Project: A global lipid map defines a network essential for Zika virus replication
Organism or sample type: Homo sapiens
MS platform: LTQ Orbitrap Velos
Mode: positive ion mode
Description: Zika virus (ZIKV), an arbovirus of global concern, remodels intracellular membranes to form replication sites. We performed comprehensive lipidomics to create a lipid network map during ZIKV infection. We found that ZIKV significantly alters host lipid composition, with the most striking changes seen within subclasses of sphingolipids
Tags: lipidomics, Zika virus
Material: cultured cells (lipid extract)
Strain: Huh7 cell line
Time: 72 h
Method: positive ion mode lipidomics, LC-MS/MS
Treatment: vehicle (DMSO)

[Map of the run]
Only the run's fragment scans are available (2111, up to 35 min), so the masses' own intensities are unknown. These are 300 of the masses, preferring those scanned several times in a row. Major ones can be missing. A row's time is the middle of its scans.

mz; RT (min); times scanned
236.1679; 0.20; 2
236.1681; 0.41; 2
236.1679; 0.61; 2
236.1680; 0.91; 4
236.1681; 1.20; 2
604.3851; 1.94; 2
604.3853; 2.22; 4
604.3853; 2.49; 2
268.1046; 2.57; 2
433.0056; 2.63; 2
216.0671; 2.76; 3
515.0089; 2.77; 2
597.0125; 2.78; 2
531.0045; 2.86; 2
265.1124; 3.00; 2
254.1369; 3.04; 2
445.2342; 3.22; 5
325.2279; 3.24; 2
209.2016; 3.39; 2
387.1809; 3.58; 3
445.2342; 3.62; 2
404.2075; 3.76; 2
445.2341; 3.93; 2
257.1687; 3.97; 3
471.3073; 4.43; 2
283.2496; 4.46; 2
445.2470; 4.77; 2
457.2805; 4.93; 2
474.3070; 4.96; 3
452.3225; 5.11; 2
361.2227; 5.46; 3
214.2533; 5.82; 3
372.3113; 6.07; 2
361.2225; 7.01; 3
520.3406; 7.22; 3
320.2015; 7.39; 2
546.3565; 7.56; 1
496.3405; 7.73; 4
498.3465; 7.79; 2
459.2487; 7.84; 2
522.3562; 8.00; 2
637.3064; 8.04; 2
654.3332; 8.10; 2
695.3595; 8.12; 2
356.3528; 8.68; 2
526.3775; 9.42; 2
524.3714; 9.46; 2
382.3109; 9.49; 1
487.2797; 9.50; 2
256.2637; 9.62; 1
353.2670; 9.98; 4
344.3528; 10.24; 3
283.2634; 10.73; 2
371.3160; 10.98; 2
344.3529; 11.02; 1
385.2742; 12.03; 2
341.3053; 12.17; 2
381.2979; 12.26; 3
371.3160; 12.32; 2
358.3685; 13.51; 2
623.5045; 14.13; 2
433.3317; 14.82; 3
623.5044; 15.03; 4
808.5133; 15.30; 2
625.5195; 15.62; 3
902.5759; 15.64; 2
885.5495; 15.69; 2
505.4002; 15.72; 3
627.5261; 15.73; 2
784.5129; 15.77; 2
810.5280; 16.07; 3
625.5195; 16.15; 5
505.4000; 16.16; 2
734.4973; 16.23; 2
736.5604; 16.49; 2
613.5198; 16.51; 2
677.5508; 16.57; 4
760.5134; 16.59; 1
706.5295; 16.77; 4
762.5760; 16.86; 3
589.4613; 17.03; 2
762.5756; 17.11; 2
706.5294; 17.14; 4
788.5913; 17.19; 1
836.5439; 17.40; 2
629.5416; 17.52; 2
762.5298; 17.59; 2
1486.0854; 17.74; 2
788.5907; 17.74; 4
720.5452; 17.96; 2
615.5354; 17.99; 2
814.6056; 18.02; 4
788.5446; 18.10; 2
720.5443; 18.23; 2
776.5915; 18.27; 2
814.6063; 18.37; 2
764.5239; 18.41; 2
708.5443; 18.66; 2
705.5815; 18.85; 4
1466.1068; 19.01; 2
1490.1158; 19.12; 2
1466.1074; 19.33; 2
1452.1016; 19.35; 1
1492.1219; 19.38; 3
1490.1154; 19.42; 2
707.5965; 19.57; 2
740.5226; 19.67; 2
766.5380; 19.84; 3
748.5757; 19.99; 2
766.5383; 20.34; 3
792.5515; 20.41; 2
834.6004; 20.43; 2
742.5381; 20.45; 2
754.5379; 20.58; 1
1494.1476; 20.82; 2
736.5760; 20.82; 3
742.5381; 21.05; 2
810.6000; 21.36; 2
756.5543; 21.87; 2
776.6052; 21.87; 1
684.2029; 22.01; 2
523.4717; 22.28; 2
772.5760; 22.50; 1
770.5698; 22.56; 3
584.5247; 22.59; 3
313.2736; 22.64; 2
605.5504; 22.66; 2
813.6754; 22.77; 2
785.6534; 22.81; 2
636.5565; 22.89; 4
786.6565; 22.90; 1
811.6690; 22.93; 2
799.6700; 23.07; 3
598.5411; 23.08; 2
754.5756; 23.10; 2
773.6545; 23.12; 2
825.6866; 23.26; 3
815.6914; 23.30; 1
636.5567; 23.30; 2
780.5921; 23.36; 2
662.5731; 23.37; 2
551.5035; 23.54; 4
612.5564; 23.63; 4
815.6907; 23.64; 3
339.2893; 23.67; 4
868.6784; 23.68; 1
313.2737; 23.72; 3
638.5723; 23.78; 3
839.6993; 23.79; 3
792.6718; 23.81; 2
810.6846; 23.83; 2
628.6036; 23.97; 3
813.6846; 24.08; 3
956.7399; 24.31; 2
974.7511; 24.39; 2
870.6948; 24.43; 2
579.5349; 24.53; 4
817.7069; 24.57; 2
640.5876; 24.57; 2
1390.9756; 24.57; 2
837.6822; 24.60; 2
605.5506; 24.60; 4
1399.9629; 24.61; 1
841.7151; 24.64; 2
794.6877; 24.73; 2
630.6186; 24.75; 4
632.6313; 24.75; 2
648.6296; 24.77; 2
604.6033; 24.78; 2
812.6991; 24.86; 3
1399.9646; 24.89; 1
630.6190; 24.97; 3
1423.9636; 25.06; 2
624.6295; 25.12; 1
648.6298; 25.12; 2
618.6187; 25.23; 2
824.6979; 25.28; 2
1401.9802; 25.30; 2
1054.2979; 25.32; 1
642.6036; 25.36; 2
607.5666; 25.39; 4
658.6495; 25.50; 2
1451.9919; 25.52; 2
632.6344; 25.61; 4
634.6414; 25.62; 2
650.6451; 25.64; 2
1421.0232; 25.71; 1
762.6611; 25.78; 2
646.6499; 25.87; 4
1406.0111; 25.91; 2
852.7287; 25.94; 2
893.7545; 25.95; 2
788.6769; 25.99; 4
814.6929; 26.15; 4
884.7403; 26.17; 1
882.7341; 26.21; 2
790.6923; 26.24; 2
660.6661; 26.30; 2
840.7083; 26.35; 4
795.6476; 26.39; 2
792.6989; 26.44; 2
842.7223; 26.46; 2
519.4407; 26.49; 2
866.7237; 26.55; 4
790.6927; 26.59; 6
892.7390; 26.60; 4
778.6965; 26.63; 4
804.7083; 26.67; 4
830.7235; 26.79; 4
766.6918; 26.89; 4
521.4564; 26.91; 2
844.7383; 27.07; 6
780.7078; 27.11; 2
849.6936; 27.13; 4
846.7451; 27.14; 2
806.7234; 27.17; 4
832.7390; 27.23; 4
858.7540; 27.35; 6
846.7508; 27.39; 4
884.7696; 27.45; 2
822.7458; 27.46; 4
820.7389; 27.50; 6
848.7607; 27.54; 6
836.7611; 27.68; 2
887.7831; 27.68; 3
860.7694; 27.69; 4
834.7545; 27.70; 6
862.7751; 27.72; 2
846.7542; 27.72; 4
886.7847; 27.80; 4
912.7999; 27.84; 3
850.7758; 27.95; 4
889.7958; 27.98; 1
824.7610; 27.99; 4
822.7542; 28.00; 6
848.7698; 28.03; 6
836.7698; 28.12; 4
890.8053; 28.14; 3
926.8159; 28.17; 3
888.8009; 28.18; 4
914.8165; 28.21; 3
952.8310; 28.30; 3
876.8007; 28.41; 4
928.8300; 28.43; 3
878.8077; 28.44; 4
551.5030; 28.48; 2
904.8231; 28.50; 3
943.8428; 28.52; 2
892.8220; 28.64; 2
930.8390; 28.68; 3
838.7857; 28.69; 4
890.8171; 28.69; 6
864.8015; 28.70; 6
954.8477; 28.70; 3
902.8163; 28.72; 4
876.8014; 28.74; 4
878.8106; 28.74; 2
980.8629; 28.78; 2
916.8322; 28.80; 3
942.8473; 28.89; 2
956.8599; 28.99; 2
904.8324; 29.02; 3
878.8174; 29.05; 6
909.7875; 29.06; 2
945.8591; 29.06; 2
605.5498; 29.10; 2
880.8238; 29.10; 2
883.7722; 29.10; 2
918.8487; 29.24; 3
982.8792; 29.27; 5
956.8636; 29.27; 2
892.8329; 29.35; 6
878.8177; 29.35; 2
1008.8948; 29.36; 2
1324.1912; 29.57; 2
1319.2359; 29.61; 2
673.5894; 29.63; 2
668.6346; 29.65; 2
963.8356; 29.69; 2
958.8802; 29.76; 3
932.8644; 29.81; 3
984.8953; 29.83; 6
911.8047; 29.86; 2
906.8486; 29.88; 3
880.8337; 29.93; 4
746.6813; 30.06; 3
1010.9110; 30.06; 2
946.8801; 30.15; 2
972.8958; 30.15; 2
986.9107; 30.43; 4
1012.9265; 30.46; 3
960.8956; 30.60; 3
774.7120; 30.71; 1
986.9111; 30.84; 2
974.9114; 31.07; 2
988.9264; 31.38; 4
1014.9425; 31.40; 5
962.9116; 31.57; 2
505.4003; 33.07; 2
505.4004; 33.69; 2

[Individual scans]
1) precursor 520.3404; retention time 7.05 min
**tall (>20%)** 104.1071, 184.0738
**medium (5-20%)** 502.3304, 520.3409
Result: lysophosphatidylcholine; LPC 18:2; C26H50NO7P; [M+H]+.
Peaks: 520.3409 = C26H51NO7P+ (precursor) | 502.3304 = C26H49NO6P+ (H2O lost) | 184.0738 = C5H15NO4P+ | 104.1071 = C5H14NO+

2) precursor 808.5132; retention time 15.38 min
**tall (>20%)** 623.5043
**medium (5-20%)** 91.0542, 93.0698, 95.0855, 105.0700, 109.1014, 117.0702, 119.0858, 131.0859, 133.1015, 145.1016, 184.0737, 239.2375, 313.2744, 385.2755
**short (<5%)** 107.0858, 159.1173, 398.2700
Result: PS 38:6, C44H74NO10P, [M+H]+; phosphatidylserine by its class-specific fragments. Sum composition; the individual chains are not resolved.
Peaks: 398.2700 = C25H36NO3+ | 385.2755 = C25H37O3+ | 313.2744 = C19H37O3+ | 239.2375 = C16H31O+ | 159.1173 = C12H15+ | 145.1016 = C11H13+ | 133.1015 = C10H13+ | 131.0859 = C10H11+ | 119.0858 = C9H11+ | 117.0702 = C9H9+ | 109.1014 = C8H13+ | 107.0858 = C8H11+ | 105.0700 = C8H9+ | 95.0855 = C7H11+ | 93.0698 = C7H9+ | 91.0542 = C7H7+

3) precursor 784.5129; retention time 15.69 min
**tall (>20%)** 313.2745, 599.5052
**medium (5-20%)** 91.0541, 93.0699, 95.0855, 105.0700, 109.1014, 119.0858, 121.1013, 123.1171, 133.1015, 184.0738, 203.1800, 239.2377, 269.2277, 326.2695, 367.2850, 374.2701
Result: phosphatidylserine; PS 36:4; C42H74NO10P; [M+H]+.
Peaks: 599.5052 = C39H67O4+ (C3H8NO6P lost) | 374.2701 = C23H36NO3+ | 367.2850 = C22H39O4+ | 326.2695 = C19H36NO3+ | 313.2745 = C19H37O3+ | 269.2277 = C20H29+ | 239.2377 = C16H31O+ | 203.1800 = C15H23+ | 133.1015 = C10H13+ | 123.1171 = C9H15+ | 121.1013 = C9H13+ | 119.0858 = C9H11+ | 109.1014 = C8H13+ | 105.0700 = C8H9+ | 95.0855 = C7H11+ | 93.0699 = C7H9+ | 91.0541 = C7H7+

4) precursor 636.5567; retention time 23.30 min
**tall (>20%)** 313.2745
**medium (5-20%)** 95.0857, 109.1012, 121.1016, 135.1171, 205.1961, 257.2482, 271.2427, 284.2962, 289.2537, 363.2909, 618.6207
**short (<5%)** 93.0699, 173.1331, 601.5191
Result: DG 16:0_20:3, C39H70O5, [M+NH4]+; diacylglycerol by its class-specific fragments.
Peaks: 601.5191 = C39H69O4+ (H2O + NH3 lost) | 363.2909 = C23H39O3+ | 313.2745 = C19H37O3+ | 289.2537 = C20H33O+ | 284.2962 = C18H38NO+ | 271.2427 = C20H31+ | 257.2482 = C16H33O2+ | 205.1961 = C15H25+ | 173.1331 = C13H17+ | 135.1171 = C10H15+ | 121.1016 = C9H13+ | 109.1012 = C8H13+ | 95.0857 = C7H11+ | 93.0699 = C7H9+

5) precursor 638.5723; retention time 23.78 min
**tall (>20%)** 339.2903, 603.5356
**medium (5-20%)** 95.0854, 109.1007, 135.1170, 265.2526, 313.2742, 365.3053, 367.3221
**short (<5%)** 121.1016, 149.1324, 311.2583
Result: DG 18:1_18:1, C39H72O5, [M+NH4]+; diacylglycerol by its class-specific fragments.
Peaks: 603.5356 = C39H71O4+ (H2O + NH3 lost) | 367.3221 = C23H43O3+ | 365.3053 = C23H41O3+ | 339.2903 = C21H39O3+ | 313.2742 = C19H37O3+ | 311.2583 = C19H35O3+ | 265.2526 = C18H33O+ | 149.1324 = C11H17+ | 135.1170 = C10H15+ | 121.1016 = C9H13+ | 109.1007 = C8H13+ | 95.0854 = C7H11+

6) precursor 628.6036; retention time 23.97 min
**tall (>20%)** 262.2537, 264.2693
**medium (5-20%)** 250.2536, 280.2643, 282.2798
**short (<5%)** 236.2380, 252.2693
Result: [M+H-H2O]+ of Cer 42:3;O2, C42H79NO3 (rule-based lipid annotation).
Peaks: 282.2798 = C18H36NO+ | 280.2643 = C18H34NO+ | 264.2693 = C18H34N+ | 262.2537 = C18H32N+ | 252.2693 = C17H34N+ | 250.2536 = C17H32N+ | 236.2380 = C16H30N+

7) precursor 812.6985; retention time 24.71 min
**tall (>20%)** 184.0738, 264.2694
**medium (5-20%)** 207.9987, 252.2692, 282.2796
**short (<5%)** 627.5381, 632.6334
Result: HexCer 18:1;O2/24:0, C48H93NO8, [M+H]+; hexosylceramide by its class-specific fragments.
Peaks: 632.6334 = C42H82NO2+ (C6H12O6 lost) | 282.2796 = C18H36NO+ | 264.2694 = C18H34N+ | 252.2692 = C17H34N+

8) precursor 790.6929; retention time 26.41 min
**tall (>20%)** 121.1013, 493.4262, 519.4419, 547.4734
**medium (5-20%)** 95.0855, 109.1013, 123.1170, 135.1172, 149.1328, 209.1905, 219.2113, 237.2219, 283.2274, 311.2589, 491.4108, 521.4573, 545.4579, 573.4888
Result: triacylglycerol; TG 46:3; C49H88O6; [M+NH4]+. Only the total of carbons and double bonds is known.
Peaks: 573.4888 = C37H65O4+ | 547.4734 = C35H63O4+ | 545.4579 = C35H61O4+ | 521.4573 = C33H61O4+ | 519.4419 = C33H59O4+ | 493.4262 = C31H57O4+ | 491.4108 = C31H55O4+ | 311.2589 = C19H35O3+ | 283.2274 = C17H31O3+ | 237.2219 = C16H29O+ | 219.2113 = C16H27+ | 209.1905 = C14H25O+ | 149.1328 = C11H17+ | 135.1172 = C10H15+ | 123.1170 = C9H15+ | 121.1013 = C9H13+ | 109.1013 = C8H13+ | 95.0855 = C7H11+

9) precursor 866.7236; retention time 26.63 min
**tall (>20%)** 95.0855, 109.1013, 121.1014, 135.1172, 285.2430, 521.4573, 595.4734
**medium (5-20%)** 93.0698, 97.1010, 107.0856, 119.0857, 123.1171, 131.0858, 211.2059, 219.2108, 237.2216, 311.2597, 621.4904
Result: Level 3: TG 52:7 | C55H92O6 | [M+NH4]+.
Peaks: 621.4904 = C41H65O4+ | 595.4734 = C39H63O4+ | 521.4573 = C33H61O4+ | 311.2597 = C19H35O3+ | 285.2430 = C17H33O3+ | 237.2216 = C16H29O+ | 219.2108 = C16H27+ | 211.2059 = C14H27O+ | 135.1172 = C10H15+ | 131.0858 = C10H11+ | 123.1171 = C9H15+ | 121.1014 = C9H13+ | 119.0857 = C9H11+ | 109.1013 = C8H13+ | 107.0856 = C8H11+ | 97.1010 = C7H13+ | 95.0855 = C7H11+ | 93.0698 = C7H9+

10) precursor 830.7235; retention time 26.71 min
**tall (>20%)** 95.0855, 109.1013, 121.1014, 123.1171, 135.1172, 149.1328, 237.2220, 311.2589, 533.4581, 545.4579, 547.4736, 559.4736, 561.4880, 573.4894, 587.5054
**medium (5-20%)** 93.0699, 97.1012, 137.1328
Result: triacylglycerol; TG 49:4; C52H92O6; [M+NH4]+. Only the total of carbons and double bonds is known.
Peaks: 587.5054 = C38H67O4+ | 573.4894 = C37H65O4+ | 561.4880 = C36H65O4+ | 559.4736 = C36H63O4+ | 547.4736 = C35H63O4+ | 545.4579 = C35H61O4+ | 533.4581 = C34H61O4+ | 311.2589 = C19H35O3+ | 237.2220 = C16H29O+ | 149.1328 = C11H17+ | 137.1328 = C10H17+ | 135.1172 = C10H15+ | 123.1171 = C9H15+ | 121.1014 = C9H13+ | 109.1013 = C8H13+ | 97.1012 = C7H13+ | 95.0855 = C7H11+ | 93.0699 = C7H9+

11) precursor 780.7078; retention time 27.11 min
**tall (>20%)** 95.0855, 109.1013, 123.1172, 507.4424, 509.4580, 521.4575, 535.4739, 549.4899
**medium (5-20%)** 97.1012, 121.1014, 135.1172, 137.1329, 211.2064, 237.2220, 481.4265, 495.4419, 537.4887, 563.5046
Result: triacylglycerol; TG 45:1; C48H90O6; [M+NH4]+.
Peaks: 563.5046 = C36H67O4+ | 549.4899 = C35H65O4+ | 537.4887 = C34H65O4+ | 535.4739 = C34H63O4+ | 521.4575 = C33H61O4+ | 509.4580 = C32H61O4+ | 507.4424 = C32H59O4+ | 495.4419 = C31H59O4+ | 481.4265 = C30H57O4+ | 237.2220 = C16H29O+ | 211.2064 = C14H27O+ | 137.1329 = C10H17+ | 135.1172 = C10H15+ | 123.1172 = C9H15+ | 121.1014 = C9H13+ | 109.1013 = C8H13+ | 97.1012 = C7H13+ | 95.0855 = C7H11+

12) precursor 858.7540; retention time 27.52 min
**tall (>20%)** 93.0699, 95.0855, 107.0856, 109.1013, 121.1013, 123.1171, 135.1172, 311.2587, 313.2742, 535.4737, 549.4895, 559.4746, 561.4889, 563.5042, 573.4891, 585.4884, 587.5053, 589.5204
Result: triacylglycerol; TG 51:4; C54H96O6; [M+NH4]+. Only the total of carbons and double bonds is known.
Peaks: 589.5204 = C38H69O4+ | 587.5053 = C38H67O4+ | 585.4884 = C38H65O4+ | 573.4891 = C37H65O4+ | 563.5042 = C36H67O4+ | 561.4889 = C36H65O4+ | 559.4746 = C36H63O4+ | 549.4895 = C35H65O4+ | 535.4737 = C34H63O4+ | 313.2742 = C19H37O3+ | 311.2587 = C19H35O3+ | 135.1172 = C10H15+ | 123.1171 = C9H15+ | 121.1013 = C9H13+ | 109.1013 = C8H13+ | 107.0856 = C8H11+ | 95.0855 = C7H11+ | 93.0699 = C7H9+

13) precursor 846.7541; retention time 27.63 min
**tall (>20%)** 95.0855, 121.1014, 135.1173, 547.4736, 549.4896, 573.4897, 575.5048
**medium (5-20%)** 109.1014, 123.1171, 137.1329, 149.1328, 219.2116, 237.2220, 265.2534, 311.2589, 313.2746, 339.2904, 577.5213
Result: Lipid: TG 50:3 (C53H96O6, [M+NH4]+).
Peaks: 577.5213 = C37H69O4+ | 575.5048 = C37H67O4+ | 573.4897 = C37H65O4+ | 549.4896 = C35H65O4+ | 547.4736 = C35H63O4+ | 339.2904 = C21H39O3+ | 313.2746 = C19H37O3+ | 311.2589 = C19H35O3+ | 265.2534 = C18H33O+ | 237.2220 = C16H29O+ | 219.2116 = C16H27+ | 149.1328 = C11H17+ | 137.1329 = C10H17+ | 135.1173 = C10H15+ | 123.1171 = C9H15+ | 121.1014 = C9H13+ | 109.1014 = C8H13+ | 95.0855 = C7H11+

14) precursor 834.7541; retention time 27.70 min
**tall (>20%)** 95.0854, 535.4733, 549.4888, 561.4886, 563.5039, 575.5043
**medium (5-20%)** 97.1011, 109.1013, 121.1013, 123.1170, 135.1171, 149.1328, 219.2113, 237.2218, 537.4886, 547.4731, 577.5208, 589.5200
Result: triacylglycerol; TG 49:2; C52H96O6; [M+NH4]+. Sum composition; the individual chains are not resolved.
Peaks: 589.5200 = C38H69O4+ | 577.5208 = C37H69O4+ | 575.5043 = C37H67O4+ | 563.5039 = C36H67O4+ | 561.4886 = C36H65O4+ | 549.4888 = C35H65O4+ | 547.4731 = C35H63O4+ | 537.4886 = C34H65O4+ | 535.4733 = C34H63O4+ | 237.2218 = C16H29O+ | 219.2113 = C16H27+ | 149.1328 = C11H17+ | 135.1171 = C10H15+ | 123.1170 = C9H15+ | 121.1013 = C9H13+ | 109.1013 = C8H13+ | 97.1011 = C7H13+ | 95.0854 = C7H11+

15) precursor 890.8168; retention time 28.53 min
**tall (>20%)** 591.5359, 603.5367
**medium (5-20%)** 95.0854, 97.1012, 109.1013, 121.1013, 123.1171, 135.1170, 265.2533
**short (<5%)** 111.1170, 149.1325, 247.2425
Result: [M+NH4]+ of TG 53:2, C56H104O6 (rule-based lipid annotation). Sum composition; the individual chains are not resolved.
Peaks: 603.5367 = C39H71O4+ | 591.5359 = C38H71O4+ | 265.2533 = C18H33O+ | 247.2425 = C18H31+ | 149.1325 = C11H17+ | 135.1170 = C10H15+ | 123.1171 = C9H15+ | 121.1013 = C9H13+ | 111.1170 = C8H15+ | 109.1013 = C8H13+ | 97.1012 = C7H13+ | 95.0854 = C7H11+

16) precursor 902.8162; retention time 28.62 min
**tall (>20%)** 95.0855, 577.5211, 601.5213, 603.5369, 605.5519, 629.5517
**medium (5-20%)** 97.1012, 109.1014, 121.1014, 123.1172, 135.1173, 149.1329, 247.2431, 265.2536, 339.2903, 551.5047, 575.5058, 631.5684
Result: Lipid: TG 54:3 (C57H104O6, [M+NH4]+).
Peaks: 631.5684 = C41H75O4+ | 629.5517 = C41H73O4+ | 605.5519 = C39H73O4+ | 603.5369 = C39H71O4+ | 601.5213 = C39H69O4+ | 577.5211 = C37H69O4+ | 575.5058 = C37H67O4+ | 551.5047 = C35H67O4+ | 339.2903 = C21H39O3+ | 265.2536 = C18H33O+ | 247.2431 = C18H31+ | 149.1329 = C11H17+ | 135.1173 = C10H15+ | 123.1172 = C9H15+ | 121.1014 = C9H13+ | 109.1014 = C8H13+ | 97.1012 = C7H13+ | 95.0855 = C7H11+

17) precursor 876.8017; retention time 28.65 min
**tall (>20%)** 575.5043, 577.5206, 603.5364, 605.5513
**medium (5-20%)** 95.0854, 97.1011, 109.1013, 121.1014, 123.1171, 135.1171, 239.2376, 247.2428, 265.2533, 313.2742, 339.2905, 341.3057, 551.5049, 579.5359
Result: triacylglycerol; TG 52:2; C55H102O6; [M+NH4]+. Sum composition; the individual chains are not resolved.
Peaks: 605.5513 = C39H73O4+ | 603.5364 = C39H71O4+ | 579.5359 = C37H71O4+ | 577.5206 = C37H69O4+ | 575.5043 = C37H67O4+ | 551.5049 = C35H67O4+ | 341.3057 = C21H41O3+ | 339.2905 = C21H39O3+ | 313.2742 = C19H37O3+ | 265.2533 = C18H33O+ | 247.2428 = C18H31+ | 239.2376 = C16H31O+ | 135.1171 = C10H15+ | 123.1171 = C9H15+ | 121.1014 = C9H13+ | 109.1013 = C8H13+ | 97.1011 = C7H13+ | 95.0854 = C7H11+

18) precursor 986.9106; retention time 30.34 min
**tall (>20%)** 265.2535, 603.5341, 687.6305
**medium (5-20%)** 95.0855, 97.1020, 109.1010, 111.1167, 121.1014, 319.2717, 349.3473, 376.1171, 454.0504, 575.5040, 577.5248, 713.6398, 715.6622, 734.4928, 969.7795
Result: Level 3: TG 60:3 | C63H116O6 | [M+NH4]+. Sum composition; the individual chains are not resolved.
Peaks: 715.6622 = C47H87O4+ | 687.6305 = C45H83O4+ | 603.5341 = C39H71O4+ | 575.5040 = C37H67O4+ | 349.3473 = C24H45O+ | 265.2535 = C18H33O+ | 121.1014 = C9H13+ | 111.1167 = C8H15+ | 109.1010 = C8H13+ | 97.1020 = C7H13+ | 95.0855 = C7H11+

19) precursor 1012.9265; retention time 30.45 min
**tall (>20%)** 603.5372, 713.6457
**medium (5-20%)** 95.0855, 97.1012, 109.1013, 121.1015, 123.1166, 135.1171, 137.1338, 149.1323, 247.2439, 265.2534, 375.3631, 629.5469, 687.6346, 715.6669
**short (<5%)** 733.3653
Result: Lipid: TG 62:4 (C65H118O6, [M+NH4]+).
Peaks: 713.6457 = C47H85O4+ | 603.5372 = C39H71O4+ | 375.3631 = C26H47O+ | 265.2534 = C18H33O+ | 149.1323 = C11H17+ | 135.1171 = C10H15+ | 123.1166 = C9H15+ | 121.1015 = C9H13+ | 109.1013 = C8H13+ | 97.1012 = C7H13+ | 95.0855 = C7H11+

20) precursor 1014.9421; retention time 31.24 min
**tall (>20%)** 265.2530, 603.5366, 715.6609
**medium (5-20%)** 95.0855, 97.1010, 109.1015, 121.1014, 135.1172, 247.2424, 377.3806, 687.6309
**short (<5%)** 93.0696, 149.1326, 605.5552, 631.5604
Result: Lipid: TG 62:3 (C65H120O6, [M+NH4]+).
Peaks: 715.6609 = C47H87O4+ | 687.6309 = C45H83O4+ | 603.5366 = C39H71O4+ | 265.2530 = C18H33O+ | 247.2424 = C18H31+ | 149.1326 = C11H17+ | 135.1172 = C10H15+ | 121.1014 = C9H13+ | 109.1015 = C8H13+ | 97.1010 = C7H13+ | 95.0855 = C7H11+ | 93.0696 = C7H9+

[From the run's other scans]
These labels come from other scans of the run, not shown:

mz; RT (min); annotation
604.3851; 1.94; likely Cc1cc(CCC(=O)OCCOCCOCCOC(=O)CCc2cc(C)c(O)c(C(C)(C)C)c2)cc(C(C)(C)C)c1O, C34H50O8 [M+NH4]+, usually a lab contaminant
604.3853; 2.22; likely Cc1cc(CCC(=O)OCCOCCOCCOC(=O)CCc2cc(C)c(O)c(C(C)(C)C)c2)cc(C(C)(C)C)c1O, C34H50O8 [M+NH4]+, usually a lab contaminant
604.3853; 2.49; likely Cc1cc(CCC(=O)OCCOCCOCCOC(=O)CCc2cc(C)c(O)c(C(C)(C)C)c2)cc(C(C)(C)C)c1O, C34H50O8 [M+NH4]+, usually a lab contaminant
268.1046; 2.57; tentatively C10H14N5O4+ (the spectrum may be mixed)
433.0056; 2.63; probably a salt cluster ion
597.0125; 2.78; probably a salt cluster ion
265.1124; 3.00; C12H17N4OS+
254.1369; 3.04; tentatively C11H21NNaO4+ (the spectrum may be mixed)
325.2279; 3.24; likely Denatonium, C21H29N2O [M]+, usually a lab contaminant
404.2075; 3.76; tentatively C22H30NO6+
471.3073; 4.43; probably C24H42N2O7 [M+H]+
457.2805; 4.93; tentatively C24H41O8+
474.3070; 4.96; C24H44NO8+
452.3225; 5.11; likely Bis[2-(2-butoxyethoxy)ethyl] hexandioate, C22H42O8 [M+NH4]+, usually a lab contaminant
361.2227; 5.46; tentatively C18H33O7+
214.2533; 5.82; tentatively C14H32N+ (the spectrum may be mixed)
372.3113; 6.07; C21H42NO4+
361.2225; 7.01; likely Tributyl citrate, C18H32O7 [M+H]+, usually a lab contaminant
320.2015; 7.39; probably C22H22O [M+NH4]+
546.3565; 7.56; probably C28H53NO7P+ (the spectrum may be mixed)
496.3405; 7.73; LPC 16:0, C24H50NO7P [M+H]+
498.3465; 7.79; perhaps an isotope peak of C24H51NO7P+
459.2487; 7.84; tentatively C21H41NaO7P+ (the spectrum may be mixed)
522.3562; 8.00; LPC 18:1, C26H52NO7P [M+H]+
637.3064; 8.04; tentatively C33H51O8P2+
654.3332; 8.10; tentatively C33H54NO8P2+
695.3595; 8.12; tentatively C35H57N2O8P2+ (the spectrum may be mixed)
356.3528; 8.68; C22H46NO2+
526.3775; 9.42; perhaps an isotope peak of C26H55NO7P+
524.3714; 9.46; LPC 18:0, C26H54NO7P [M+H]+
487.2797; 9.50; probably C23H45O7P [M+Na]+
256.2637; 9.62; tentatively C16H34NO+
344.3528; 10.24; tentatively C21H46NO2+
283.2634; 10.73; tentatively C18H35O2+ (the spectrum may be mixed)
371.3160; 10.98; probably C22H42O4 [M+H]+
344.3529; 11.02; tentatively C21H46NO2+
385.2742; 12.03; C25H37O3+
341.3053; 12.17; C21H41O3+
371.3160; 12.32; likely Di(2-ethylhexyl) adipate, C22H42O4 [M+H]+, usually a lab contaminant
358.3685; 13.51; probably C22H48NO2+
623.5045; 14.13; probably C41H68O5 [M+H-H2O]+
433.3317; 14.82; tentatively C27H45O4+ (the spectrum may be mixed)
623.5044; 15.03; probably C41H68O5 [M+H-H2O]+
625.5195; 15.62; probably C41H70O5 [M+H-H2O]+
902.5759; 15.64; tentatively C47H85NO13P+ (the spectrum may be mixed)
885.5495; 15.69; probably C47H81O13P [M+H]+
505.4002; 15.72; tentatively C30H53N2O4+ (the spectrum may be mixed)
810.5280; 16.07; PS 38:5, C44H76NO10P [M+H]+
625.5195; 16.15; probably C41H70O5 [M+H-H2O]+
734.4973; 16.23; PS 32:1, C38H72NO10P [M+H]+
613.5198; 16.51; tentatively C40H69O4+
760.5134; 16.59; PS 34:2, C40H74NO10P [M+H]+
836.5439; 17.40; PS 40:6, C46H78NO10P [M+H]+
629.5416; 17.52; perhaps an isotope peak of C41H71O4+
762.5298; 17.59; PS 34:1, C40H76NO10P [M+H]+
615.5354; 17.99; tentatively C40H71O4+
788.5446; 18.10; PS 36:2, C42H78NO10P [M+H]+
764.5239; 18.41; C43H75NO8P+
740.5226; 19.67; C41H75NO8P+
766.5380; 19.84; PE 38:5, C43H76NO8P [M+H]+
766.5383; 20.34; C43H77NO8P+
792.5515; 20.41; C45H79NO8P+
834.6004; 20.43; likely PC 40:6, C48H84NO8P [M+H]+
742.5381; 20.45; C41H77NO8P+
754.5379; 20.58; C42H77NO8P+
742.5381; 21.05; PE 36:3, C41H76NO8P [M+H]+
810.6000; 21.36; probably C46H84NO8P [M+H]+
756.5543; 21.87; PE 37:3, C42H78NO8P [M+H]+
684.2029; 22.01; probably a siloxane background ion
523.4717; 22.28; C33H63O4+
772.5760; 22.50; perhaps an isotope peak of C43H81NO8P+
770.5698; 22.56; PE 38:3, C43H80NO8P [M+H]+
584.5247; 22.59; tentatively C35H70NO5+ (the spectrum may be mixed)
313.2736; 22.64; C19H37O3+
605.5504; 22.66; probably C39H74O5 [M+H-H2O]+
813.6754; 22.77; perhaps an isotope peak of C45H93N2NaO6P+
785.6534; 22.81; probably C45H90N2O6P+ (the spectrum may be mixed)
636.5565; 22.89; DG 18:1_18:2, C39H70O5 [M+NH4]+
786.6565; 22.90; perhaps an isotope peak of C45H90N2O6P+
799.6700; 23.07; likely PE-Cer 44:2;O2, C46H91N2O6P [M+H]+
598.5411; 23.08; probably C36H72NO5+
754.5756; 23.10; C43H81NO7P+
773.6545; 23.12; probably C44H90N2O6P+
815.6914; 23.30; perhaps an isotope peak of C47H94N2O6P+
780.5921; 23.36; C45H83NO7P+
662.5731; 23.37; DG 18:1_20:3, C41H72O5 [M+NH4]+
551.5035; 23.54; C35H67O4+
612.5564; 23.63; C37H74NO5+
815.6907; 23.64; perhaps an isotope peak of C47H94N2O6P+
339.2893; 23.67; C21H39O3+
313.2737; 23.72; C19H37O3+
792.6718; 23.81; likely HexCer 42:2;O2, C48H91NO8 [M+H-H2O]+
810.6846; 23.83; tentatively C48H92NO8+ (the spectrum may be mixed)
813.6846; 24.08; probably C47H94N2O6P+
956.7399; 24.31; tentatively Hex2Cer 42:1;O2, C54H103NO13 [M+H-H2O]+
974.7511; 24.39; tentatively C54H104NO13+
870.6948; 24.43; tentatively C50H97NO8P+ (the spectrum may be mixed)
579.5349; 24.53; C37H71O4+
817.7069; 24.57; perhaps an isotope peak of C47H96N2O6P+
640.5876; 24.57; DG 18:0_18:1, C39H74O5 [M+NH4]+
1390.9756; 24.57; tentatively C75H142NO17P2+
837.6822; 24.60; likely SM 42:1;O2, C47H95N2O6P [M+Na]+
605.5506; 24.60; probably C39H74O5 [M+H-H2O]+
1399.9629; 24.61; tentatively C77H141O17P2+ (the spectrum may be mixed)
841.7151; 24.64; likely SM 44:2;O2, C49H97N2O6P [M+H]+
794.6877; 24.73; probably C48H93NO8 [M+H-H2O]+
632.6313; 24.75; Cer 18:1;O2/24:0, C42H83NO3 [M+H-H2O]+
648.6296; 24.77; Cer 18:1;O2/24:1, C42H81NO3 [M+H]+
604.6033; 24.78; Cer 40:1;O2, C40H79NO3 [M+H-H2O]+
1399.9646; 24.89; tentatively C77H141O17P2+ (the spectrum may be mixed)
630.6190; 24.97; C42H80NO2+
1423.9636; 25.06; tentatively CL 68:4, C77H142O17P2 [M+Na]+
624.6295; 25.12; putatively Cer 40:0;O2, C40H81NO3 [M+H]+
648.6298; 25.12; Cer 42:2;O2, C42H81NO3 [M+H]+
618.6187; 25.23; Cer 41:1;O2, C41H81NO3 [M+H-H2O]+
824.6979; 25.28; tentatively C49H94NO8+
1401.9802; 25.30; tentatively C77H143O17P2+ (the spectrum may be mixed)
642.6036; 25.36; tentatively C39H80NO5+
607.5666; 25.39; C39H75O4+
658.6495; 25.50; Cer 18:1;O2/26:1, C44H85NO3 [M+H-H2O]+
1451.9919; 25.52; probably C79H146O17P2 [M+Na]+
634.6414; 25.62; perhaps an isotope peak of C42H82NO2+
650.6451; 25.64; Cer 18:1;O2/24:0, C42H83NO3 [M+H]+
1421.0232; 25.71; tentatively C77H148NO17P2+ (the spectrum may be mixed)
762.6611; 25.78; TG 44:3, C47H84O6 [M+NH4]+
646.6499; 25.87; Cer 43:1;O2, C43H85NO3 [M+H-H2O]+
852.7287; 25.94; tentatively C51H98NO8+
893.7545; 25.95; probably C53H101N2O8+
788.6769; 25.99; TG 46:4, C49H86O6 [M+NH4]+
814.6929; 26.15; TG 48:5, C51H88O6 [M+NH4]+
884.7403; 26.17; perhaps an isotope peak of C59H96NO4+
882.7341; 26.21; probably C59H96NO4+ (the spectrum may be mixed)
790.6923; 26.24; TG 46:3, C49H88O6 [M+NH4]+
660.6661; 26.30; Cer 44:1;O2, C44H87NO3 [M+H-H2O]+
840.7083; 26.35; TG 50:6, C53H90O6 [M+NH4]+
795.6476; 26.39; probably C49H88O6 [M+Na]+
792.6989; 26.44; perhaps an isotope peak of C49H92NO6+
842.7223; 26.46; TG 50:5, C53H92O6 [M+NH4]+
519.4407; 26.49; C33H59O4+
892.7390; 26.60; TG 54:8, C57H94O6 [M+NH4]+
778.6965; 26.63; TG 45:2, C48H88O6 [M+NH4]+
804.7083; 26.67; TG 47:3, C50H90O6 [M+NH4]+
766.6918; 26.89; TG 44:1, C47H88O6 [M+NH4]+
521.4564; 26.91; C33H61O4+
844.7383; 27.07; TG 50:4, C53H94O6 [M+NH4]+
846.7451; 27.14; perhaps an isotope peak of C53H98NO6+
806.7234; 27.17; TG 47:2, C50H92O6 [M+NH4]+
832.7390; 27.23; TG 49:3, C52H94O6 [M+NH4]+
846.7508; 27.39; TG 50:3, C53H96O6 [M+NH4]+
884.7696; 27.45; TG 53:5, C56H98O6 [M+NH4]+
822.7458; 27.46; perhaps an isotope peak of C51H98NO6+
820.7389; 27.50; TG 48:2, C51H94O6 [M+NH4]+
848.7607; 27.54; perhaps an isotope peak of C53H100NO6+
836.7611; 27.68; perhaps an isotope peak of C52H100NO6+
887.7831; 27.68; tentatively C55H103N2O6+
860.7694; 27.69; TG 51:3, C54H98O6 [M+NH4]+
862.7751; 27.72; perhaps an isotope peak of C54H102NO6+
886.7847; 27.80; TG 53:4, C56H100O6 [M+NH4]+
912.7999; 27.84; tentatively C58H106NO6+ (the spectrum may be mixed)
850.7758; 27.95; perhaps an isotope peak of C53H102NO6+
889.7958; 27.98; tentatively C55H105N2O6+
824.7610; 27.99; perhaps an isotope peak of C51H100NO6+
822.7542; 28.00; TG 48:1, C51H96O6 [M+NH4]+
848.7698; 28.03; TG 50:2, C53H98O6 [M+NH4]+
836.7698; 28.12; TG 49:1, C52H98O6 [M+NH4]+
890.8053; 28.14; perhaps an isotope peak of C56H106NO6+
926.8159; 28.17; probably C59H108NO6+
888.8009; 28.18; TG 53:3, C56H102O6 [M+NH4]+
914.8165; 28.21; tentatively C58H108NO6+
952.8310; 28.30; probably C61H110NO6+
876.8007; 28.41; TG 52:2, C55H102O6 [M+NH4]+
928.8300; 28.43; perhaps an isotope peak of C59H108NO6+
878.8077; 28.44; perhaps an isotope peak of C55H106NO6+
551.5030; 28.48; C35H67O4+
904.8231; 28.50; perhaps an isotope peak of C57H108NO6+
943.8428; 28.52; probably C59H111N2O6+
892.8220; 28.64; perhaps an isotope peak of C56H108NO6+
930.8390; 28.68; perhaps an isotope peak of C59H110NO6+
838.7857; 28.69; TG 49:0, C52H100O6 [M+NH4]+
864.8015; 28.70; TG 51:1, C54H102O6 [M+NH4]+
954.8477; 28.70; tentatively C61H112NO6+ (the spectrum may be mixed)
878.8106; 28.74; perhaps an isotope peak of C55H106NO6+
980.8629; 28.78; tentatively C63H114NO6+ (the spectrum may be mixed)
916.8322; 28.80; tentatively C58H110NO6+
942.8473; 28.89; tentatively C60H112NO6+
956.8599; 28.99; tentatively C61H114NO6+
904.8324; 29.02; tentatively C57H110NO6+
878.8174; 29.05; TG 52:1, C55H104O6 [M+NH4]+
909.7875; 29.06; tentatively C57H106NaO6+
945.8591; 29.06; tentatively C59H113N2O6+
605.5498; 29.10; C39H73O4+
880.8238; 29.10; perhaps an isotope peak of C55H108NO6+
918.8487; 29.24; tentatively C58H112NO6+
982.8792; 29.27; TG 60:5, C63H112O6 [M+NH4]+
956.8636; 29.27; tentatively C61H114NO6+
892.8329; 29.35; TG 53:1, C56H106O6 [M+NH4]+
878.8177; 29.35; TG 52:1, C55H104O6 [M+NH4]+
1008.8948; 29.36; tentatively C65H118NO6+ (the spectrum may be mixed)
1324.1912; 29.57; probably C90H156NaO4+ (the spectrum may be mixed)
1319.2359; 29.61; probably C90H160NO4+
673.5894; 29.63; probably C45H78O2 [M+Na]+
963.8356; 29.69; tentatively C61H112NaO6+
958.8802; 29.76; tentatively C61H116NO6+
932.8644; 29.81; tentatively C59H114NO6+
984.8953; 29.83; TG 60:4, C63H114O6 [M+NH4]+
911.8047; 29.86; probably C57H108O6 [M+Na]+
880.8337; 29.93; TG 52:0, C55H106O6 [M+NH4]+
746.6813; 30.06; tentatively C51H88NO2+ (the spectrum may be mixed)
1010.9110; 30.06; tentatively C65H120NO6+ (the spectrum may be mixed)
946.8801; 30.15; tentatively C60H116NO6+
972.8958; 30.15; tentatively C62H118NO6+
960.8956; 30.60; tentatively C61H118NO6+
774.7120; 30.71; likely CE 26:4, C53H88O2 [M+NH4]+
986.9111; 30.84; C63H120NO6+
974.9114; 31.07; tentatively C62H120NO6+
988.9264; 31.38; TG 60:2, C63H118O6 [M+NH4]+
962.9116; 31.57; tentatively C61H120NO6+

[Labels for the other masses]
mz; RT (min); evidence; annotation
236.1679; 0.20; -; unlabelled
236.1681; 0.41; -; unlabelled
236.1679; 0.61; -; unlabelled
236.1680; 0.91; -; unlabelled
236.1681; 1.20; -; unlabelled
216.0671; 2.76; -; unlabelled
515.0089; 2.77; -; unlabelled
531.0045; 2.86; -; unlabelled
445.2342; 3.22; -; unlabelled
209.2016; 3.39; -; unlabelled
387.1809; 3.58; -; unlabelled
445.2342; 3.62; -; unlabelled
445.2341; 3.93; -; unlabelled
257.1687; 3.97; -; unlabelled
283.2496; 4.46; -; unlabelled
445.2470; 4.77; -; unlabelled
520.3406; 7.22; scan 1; LPC 18:2, C26H50NO7P [M+H]+
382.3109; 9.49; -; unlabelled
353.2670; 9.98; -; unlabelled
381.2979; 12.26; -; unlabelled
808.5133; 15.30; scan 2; PS 38:6, C44H74NO10P [M+H]+
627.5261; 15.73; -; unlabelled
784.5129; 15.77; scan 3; PS 36:4, C42H74NO10P [M+H]+
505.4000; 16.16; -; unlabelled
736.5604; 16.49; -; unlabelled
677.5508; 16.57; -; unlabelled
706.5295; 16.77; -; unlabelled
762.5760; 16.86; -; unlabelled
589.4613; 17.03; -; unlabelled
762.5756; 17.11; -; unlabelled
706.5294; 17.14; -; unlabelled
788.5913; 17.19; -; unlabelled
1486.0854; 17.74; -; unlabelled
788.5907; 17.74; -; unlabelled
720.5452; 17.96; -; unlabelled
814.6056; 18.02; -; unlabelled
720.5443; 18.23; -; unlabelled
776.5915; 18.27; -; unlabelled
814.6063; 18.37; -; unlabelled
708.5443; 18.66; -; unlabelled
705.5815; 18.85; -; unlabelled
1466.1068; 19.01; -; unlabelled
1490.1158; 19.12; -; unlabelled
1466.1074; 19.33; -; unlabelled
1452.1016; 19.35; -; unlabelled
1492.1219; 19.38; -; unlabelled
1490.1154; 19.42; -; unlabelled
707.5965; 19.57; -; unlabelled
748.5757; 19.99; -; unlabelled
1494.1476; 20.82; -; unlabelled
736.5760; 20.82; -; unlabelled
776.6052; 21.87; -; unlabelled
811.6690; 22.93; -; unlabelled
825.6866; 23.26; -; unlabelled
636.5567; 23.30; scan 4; DG 16:0_20:3, C39H70O5 [M+NH4]+
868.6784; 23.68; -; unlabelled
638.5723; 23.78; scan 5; DG 18:1_18:1, C39H72O5 [M+NH4]+
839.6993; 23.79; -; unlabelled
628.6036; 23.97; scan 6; Cer 42:3;O2, C42H79NO3 [M+H-H2O]+
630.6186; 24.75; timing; probably [M+H-H2O]+ of the molecule that gives 648.6296 (Cer 18:1;O2/24:1)
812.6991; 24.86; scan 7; HexCer 18:1;O2/24:0, C48H93NO8 [M+H]+
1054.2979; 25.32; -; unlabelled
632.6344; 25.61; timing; probably [M+H-H2O]+ of the molecule that gives 650.6451 (Cer 18:1;O2/24:0)
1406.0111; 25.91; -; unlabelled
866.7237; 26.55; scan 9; TG 52:7, C55H92O6 [M+NH4]+
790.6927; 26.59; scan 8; TG 46:3, C49H88O6 [M+NH4]+
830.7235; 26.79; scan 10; TG 49:4, C52H92O6 [M+NH4]+
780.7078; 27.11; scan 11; TG 45:1, C48H90O6 [M+NH4]+
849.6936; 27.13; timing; probably [M+Na]+ of the molecule that gives 844.7383 (TG 50:4)
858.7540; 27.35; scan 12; TG 51:4, C54H96O6 [M+NH4]+
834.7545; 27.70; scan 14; TG 49:2, C52H96O6 [M+NH4]+
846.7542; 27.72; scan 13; TG 50:3, C53H96O6 [M+NH4]+
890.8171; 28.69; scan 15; TG 53:2, C56H104O6 [M+NH4]+
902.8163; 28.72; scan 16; TG 54:3, C57H104O6 [M+NH4]+
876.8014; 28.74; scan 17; TG 52:2, C55H102O6 [M+NH4]+
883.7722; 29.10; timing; probably [M+Na]+ of the molecule that gives 878.8174 (TG 52:1)
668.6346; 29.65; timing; probably [M+NH4]+ of the molecule that gives 673.5894 (C45H78O2)
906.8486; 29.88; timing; probably [M+NH4]+ of the molecule that gives 911.8047 (C57H108O6)
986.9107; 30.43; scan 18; TG 60:3, C63H116O6 [M+NH4]+
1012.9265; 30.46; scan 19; TG 62:4, C65H118O6 [M+NH4]+
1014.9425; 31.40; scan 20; TG 62:3, C65H120O6 [M+NH4]+
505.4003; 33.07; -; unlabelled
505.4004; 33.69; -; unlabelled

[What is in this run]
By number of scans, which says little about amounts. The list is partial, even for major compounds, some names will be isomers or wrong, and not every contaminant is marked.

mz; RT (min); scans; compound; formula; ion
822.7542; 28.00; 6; TG 48:1; C51H96O6; [M+NH4]+
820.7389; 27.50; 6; TG 48:2; C51H94O6; [M+NH4]+
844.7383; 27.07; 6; TG 50:4; C53H94O6; [M+NH4]+
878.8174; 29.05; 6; TG 52:1; C55H104O6; [M+NH4]+
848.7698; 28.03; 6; TG 50:2; C53H98O6; [M+NH4]+
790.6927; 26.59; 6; TG 46:3; C49H88O6; [M+NH4]+
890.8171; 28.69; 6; TG 53:2; C56H104O6; [M+NH4]+
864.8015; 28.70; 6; TG 51:1; C54H102O6; [M+NH4]+
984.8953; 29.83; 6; TG 60:4; C63H114O6; [M+NH4]+
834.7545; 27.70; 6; TG 49:2; C52H96O6; [M+NH4]+
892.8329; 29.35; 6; TG 53:1; C56H106O6; [M+NH4]+
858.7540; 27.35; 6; TG 51:4; C54H96O6; [M+NH4]+
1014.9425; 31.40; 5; TG 62:3; C65H120O6; [M+NH4]+
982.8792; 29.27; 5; TG 60:5; C63H112O6; [M+NH4]+
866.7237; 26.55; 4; TG 52:7; C55H92O6; [M+NH4]+
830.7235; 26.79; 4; TG 49:4; C52H92O6; [M+NH4]+
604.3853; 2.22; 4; likely Cc1cc(CCC(=O)OCCOCCOCCOC(=O)CCc2cc(C)c(O)c(C(C)(C)C)c2)cc(C(C)(C)C)c1O, usually a lab contaminant; C34H50O8; [M+NH4]+
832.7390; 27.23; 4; TG 49:3; C52H94O6; [M+NH4]+
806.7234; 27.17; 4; TG 47:2; C50H92O6; [M+NH4]+
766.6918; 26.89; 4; TG 44:1; C47H88O6; [M+NH4]+
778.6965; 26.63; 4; TG 45:2; C48H88O6; [M+NH4]+
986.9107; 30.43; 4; TG 60:3; C63H116O6; [M+NH4]+
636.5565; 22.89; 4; DG 18:1_18:2; C39H70O5; [M+NH4]+
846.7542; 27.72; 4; TG 50:3; C53H96O6; [M+NH4]+
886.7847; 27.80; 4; TG 53:4; C56H100O6; [M+NH4]+
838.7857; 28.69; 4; TG 49:0; C52H100O6; [M+NH4]+
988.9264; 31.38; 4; TG 60:2; C63H118O6; [M+NH4]+
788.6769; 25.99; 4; TG 46:4; C49H86O6; [M+NH4]+
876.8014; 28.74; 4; TG 52:2; C55H102O6; [M+NH4]+
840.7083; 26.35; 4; TG 50:6; C53H90O6; [M+NH4]+
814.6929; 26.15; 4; TG 48:5; C51H88O6; [M+NH4]+
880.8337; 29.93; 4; TG 52:0; C55H106O6; [M+NH4]+
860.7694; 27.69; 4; TG 51:3; C54H98O6; [M+NH4]+
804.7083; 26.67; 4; TG 47:3; C50H90O6; [M+NH4]+
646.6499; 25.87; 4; Cer 43:1;O2; C43H85NO3; [M+H-H2O]+
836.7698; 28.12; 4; TG 49:1; C52H98O6; [M+NH4]+
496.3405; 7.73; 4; LPC 16:0; C24H50NO7P; [M+H]+
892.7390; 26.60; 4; TG 54:8; C57H94O6; [M+NH4]+
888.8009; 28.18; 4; TG 53:3; C56H102O6; [M+NH4]+
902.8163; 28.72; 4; TG 54:3; C57H104O6; [M+NH4]+
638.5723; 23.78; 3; DG 18:1_18:1; C39H72O5; [M+NH4]+
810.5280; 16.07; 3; PS 38:5; C44H76NO10P; [M+H]+
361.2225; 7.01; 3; likely Tributyl citrate, usually a lab contaminant; C18H32O7; [M+H]+
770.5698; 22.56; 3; PE 38:3; C43H80NO8P; [M+H]+
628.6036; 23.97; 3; Cer 42:3;O2; C42H79NO3; [M+H-H2O]+
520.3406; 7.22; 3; LPC 18:2; C26H50NO7P; [M+H]+
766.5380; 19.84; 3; PE 38:5; C43H76NO8P; [M+H]+
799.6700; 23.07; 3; likely PE-Cer 44:2;O2; C46H91N2O6P; [M+H]+
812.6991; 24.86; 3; HexCer 18:1;O2/24:0; C48H93NO8; [M+H]+
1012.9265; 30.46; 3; TG 62:4; C65H118O6; [M+NH4]+
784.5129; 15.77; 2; PS 36:4; C42H74NO10P; [M+H]+
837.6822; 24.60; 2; likely SM 42:1;O2; C47H95N2O6P; [M+Na]+
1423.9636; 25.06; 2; tentatively CL 68:4; C77H142O17P2; [M+Na]+
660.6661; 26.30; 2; Cer 44:1;O2; C44H87NO3; [M+H-H2O]+
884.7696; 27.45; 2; TG 53:5; C56H98O6; [M+NH4]+
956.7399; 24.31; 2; tentatively Hex2Cer 42:1;O2; C54H103NO13; [M+H-H2O]+
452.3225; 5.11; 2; likely Bis[2-(2-butoxyethoxy)ethyl] hexandioate, usually a lab contaminant; C22H42O8; [M+NH4]+
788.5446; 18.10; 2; PS 36:2; C42H78NO10P; [M+H]+
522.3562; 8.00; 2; LPC 18:1; C26H52NO7P; [M+H]+
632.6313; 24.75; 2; Cer 18:1;O2/24:0; C42H83NO3; [M+H-H2O]+
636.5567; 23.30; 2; DG 16:0_20:3; C39H70O5; [M+NH4]+
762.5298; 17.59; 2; PS 34:1; C40H76NO10P; [M+H]+
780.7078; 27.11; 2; TG 45:1; C48H90O6; [M+NH4]+
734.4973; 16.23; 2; PS 32:1; C38H72NO10P; [M+H]+
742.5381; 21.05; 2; PE 36:3; C41H76NO8P; [M+H]+
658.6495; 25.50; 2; Cer 18:1;O2/26:1; C44H85NO3; [M+H-H2O]+
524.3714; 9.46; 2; LPC 18:0; C26H54NO7P; [M+H]+
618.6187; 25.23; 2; Cer 41:1;O2; C41H81NO3; [M+H-H2O]+
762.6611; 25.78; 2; TG 44:3; C47H84O6; [M+NH4]+
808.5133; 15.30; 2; PS 38:6; C44H74NO10P; [M+H]+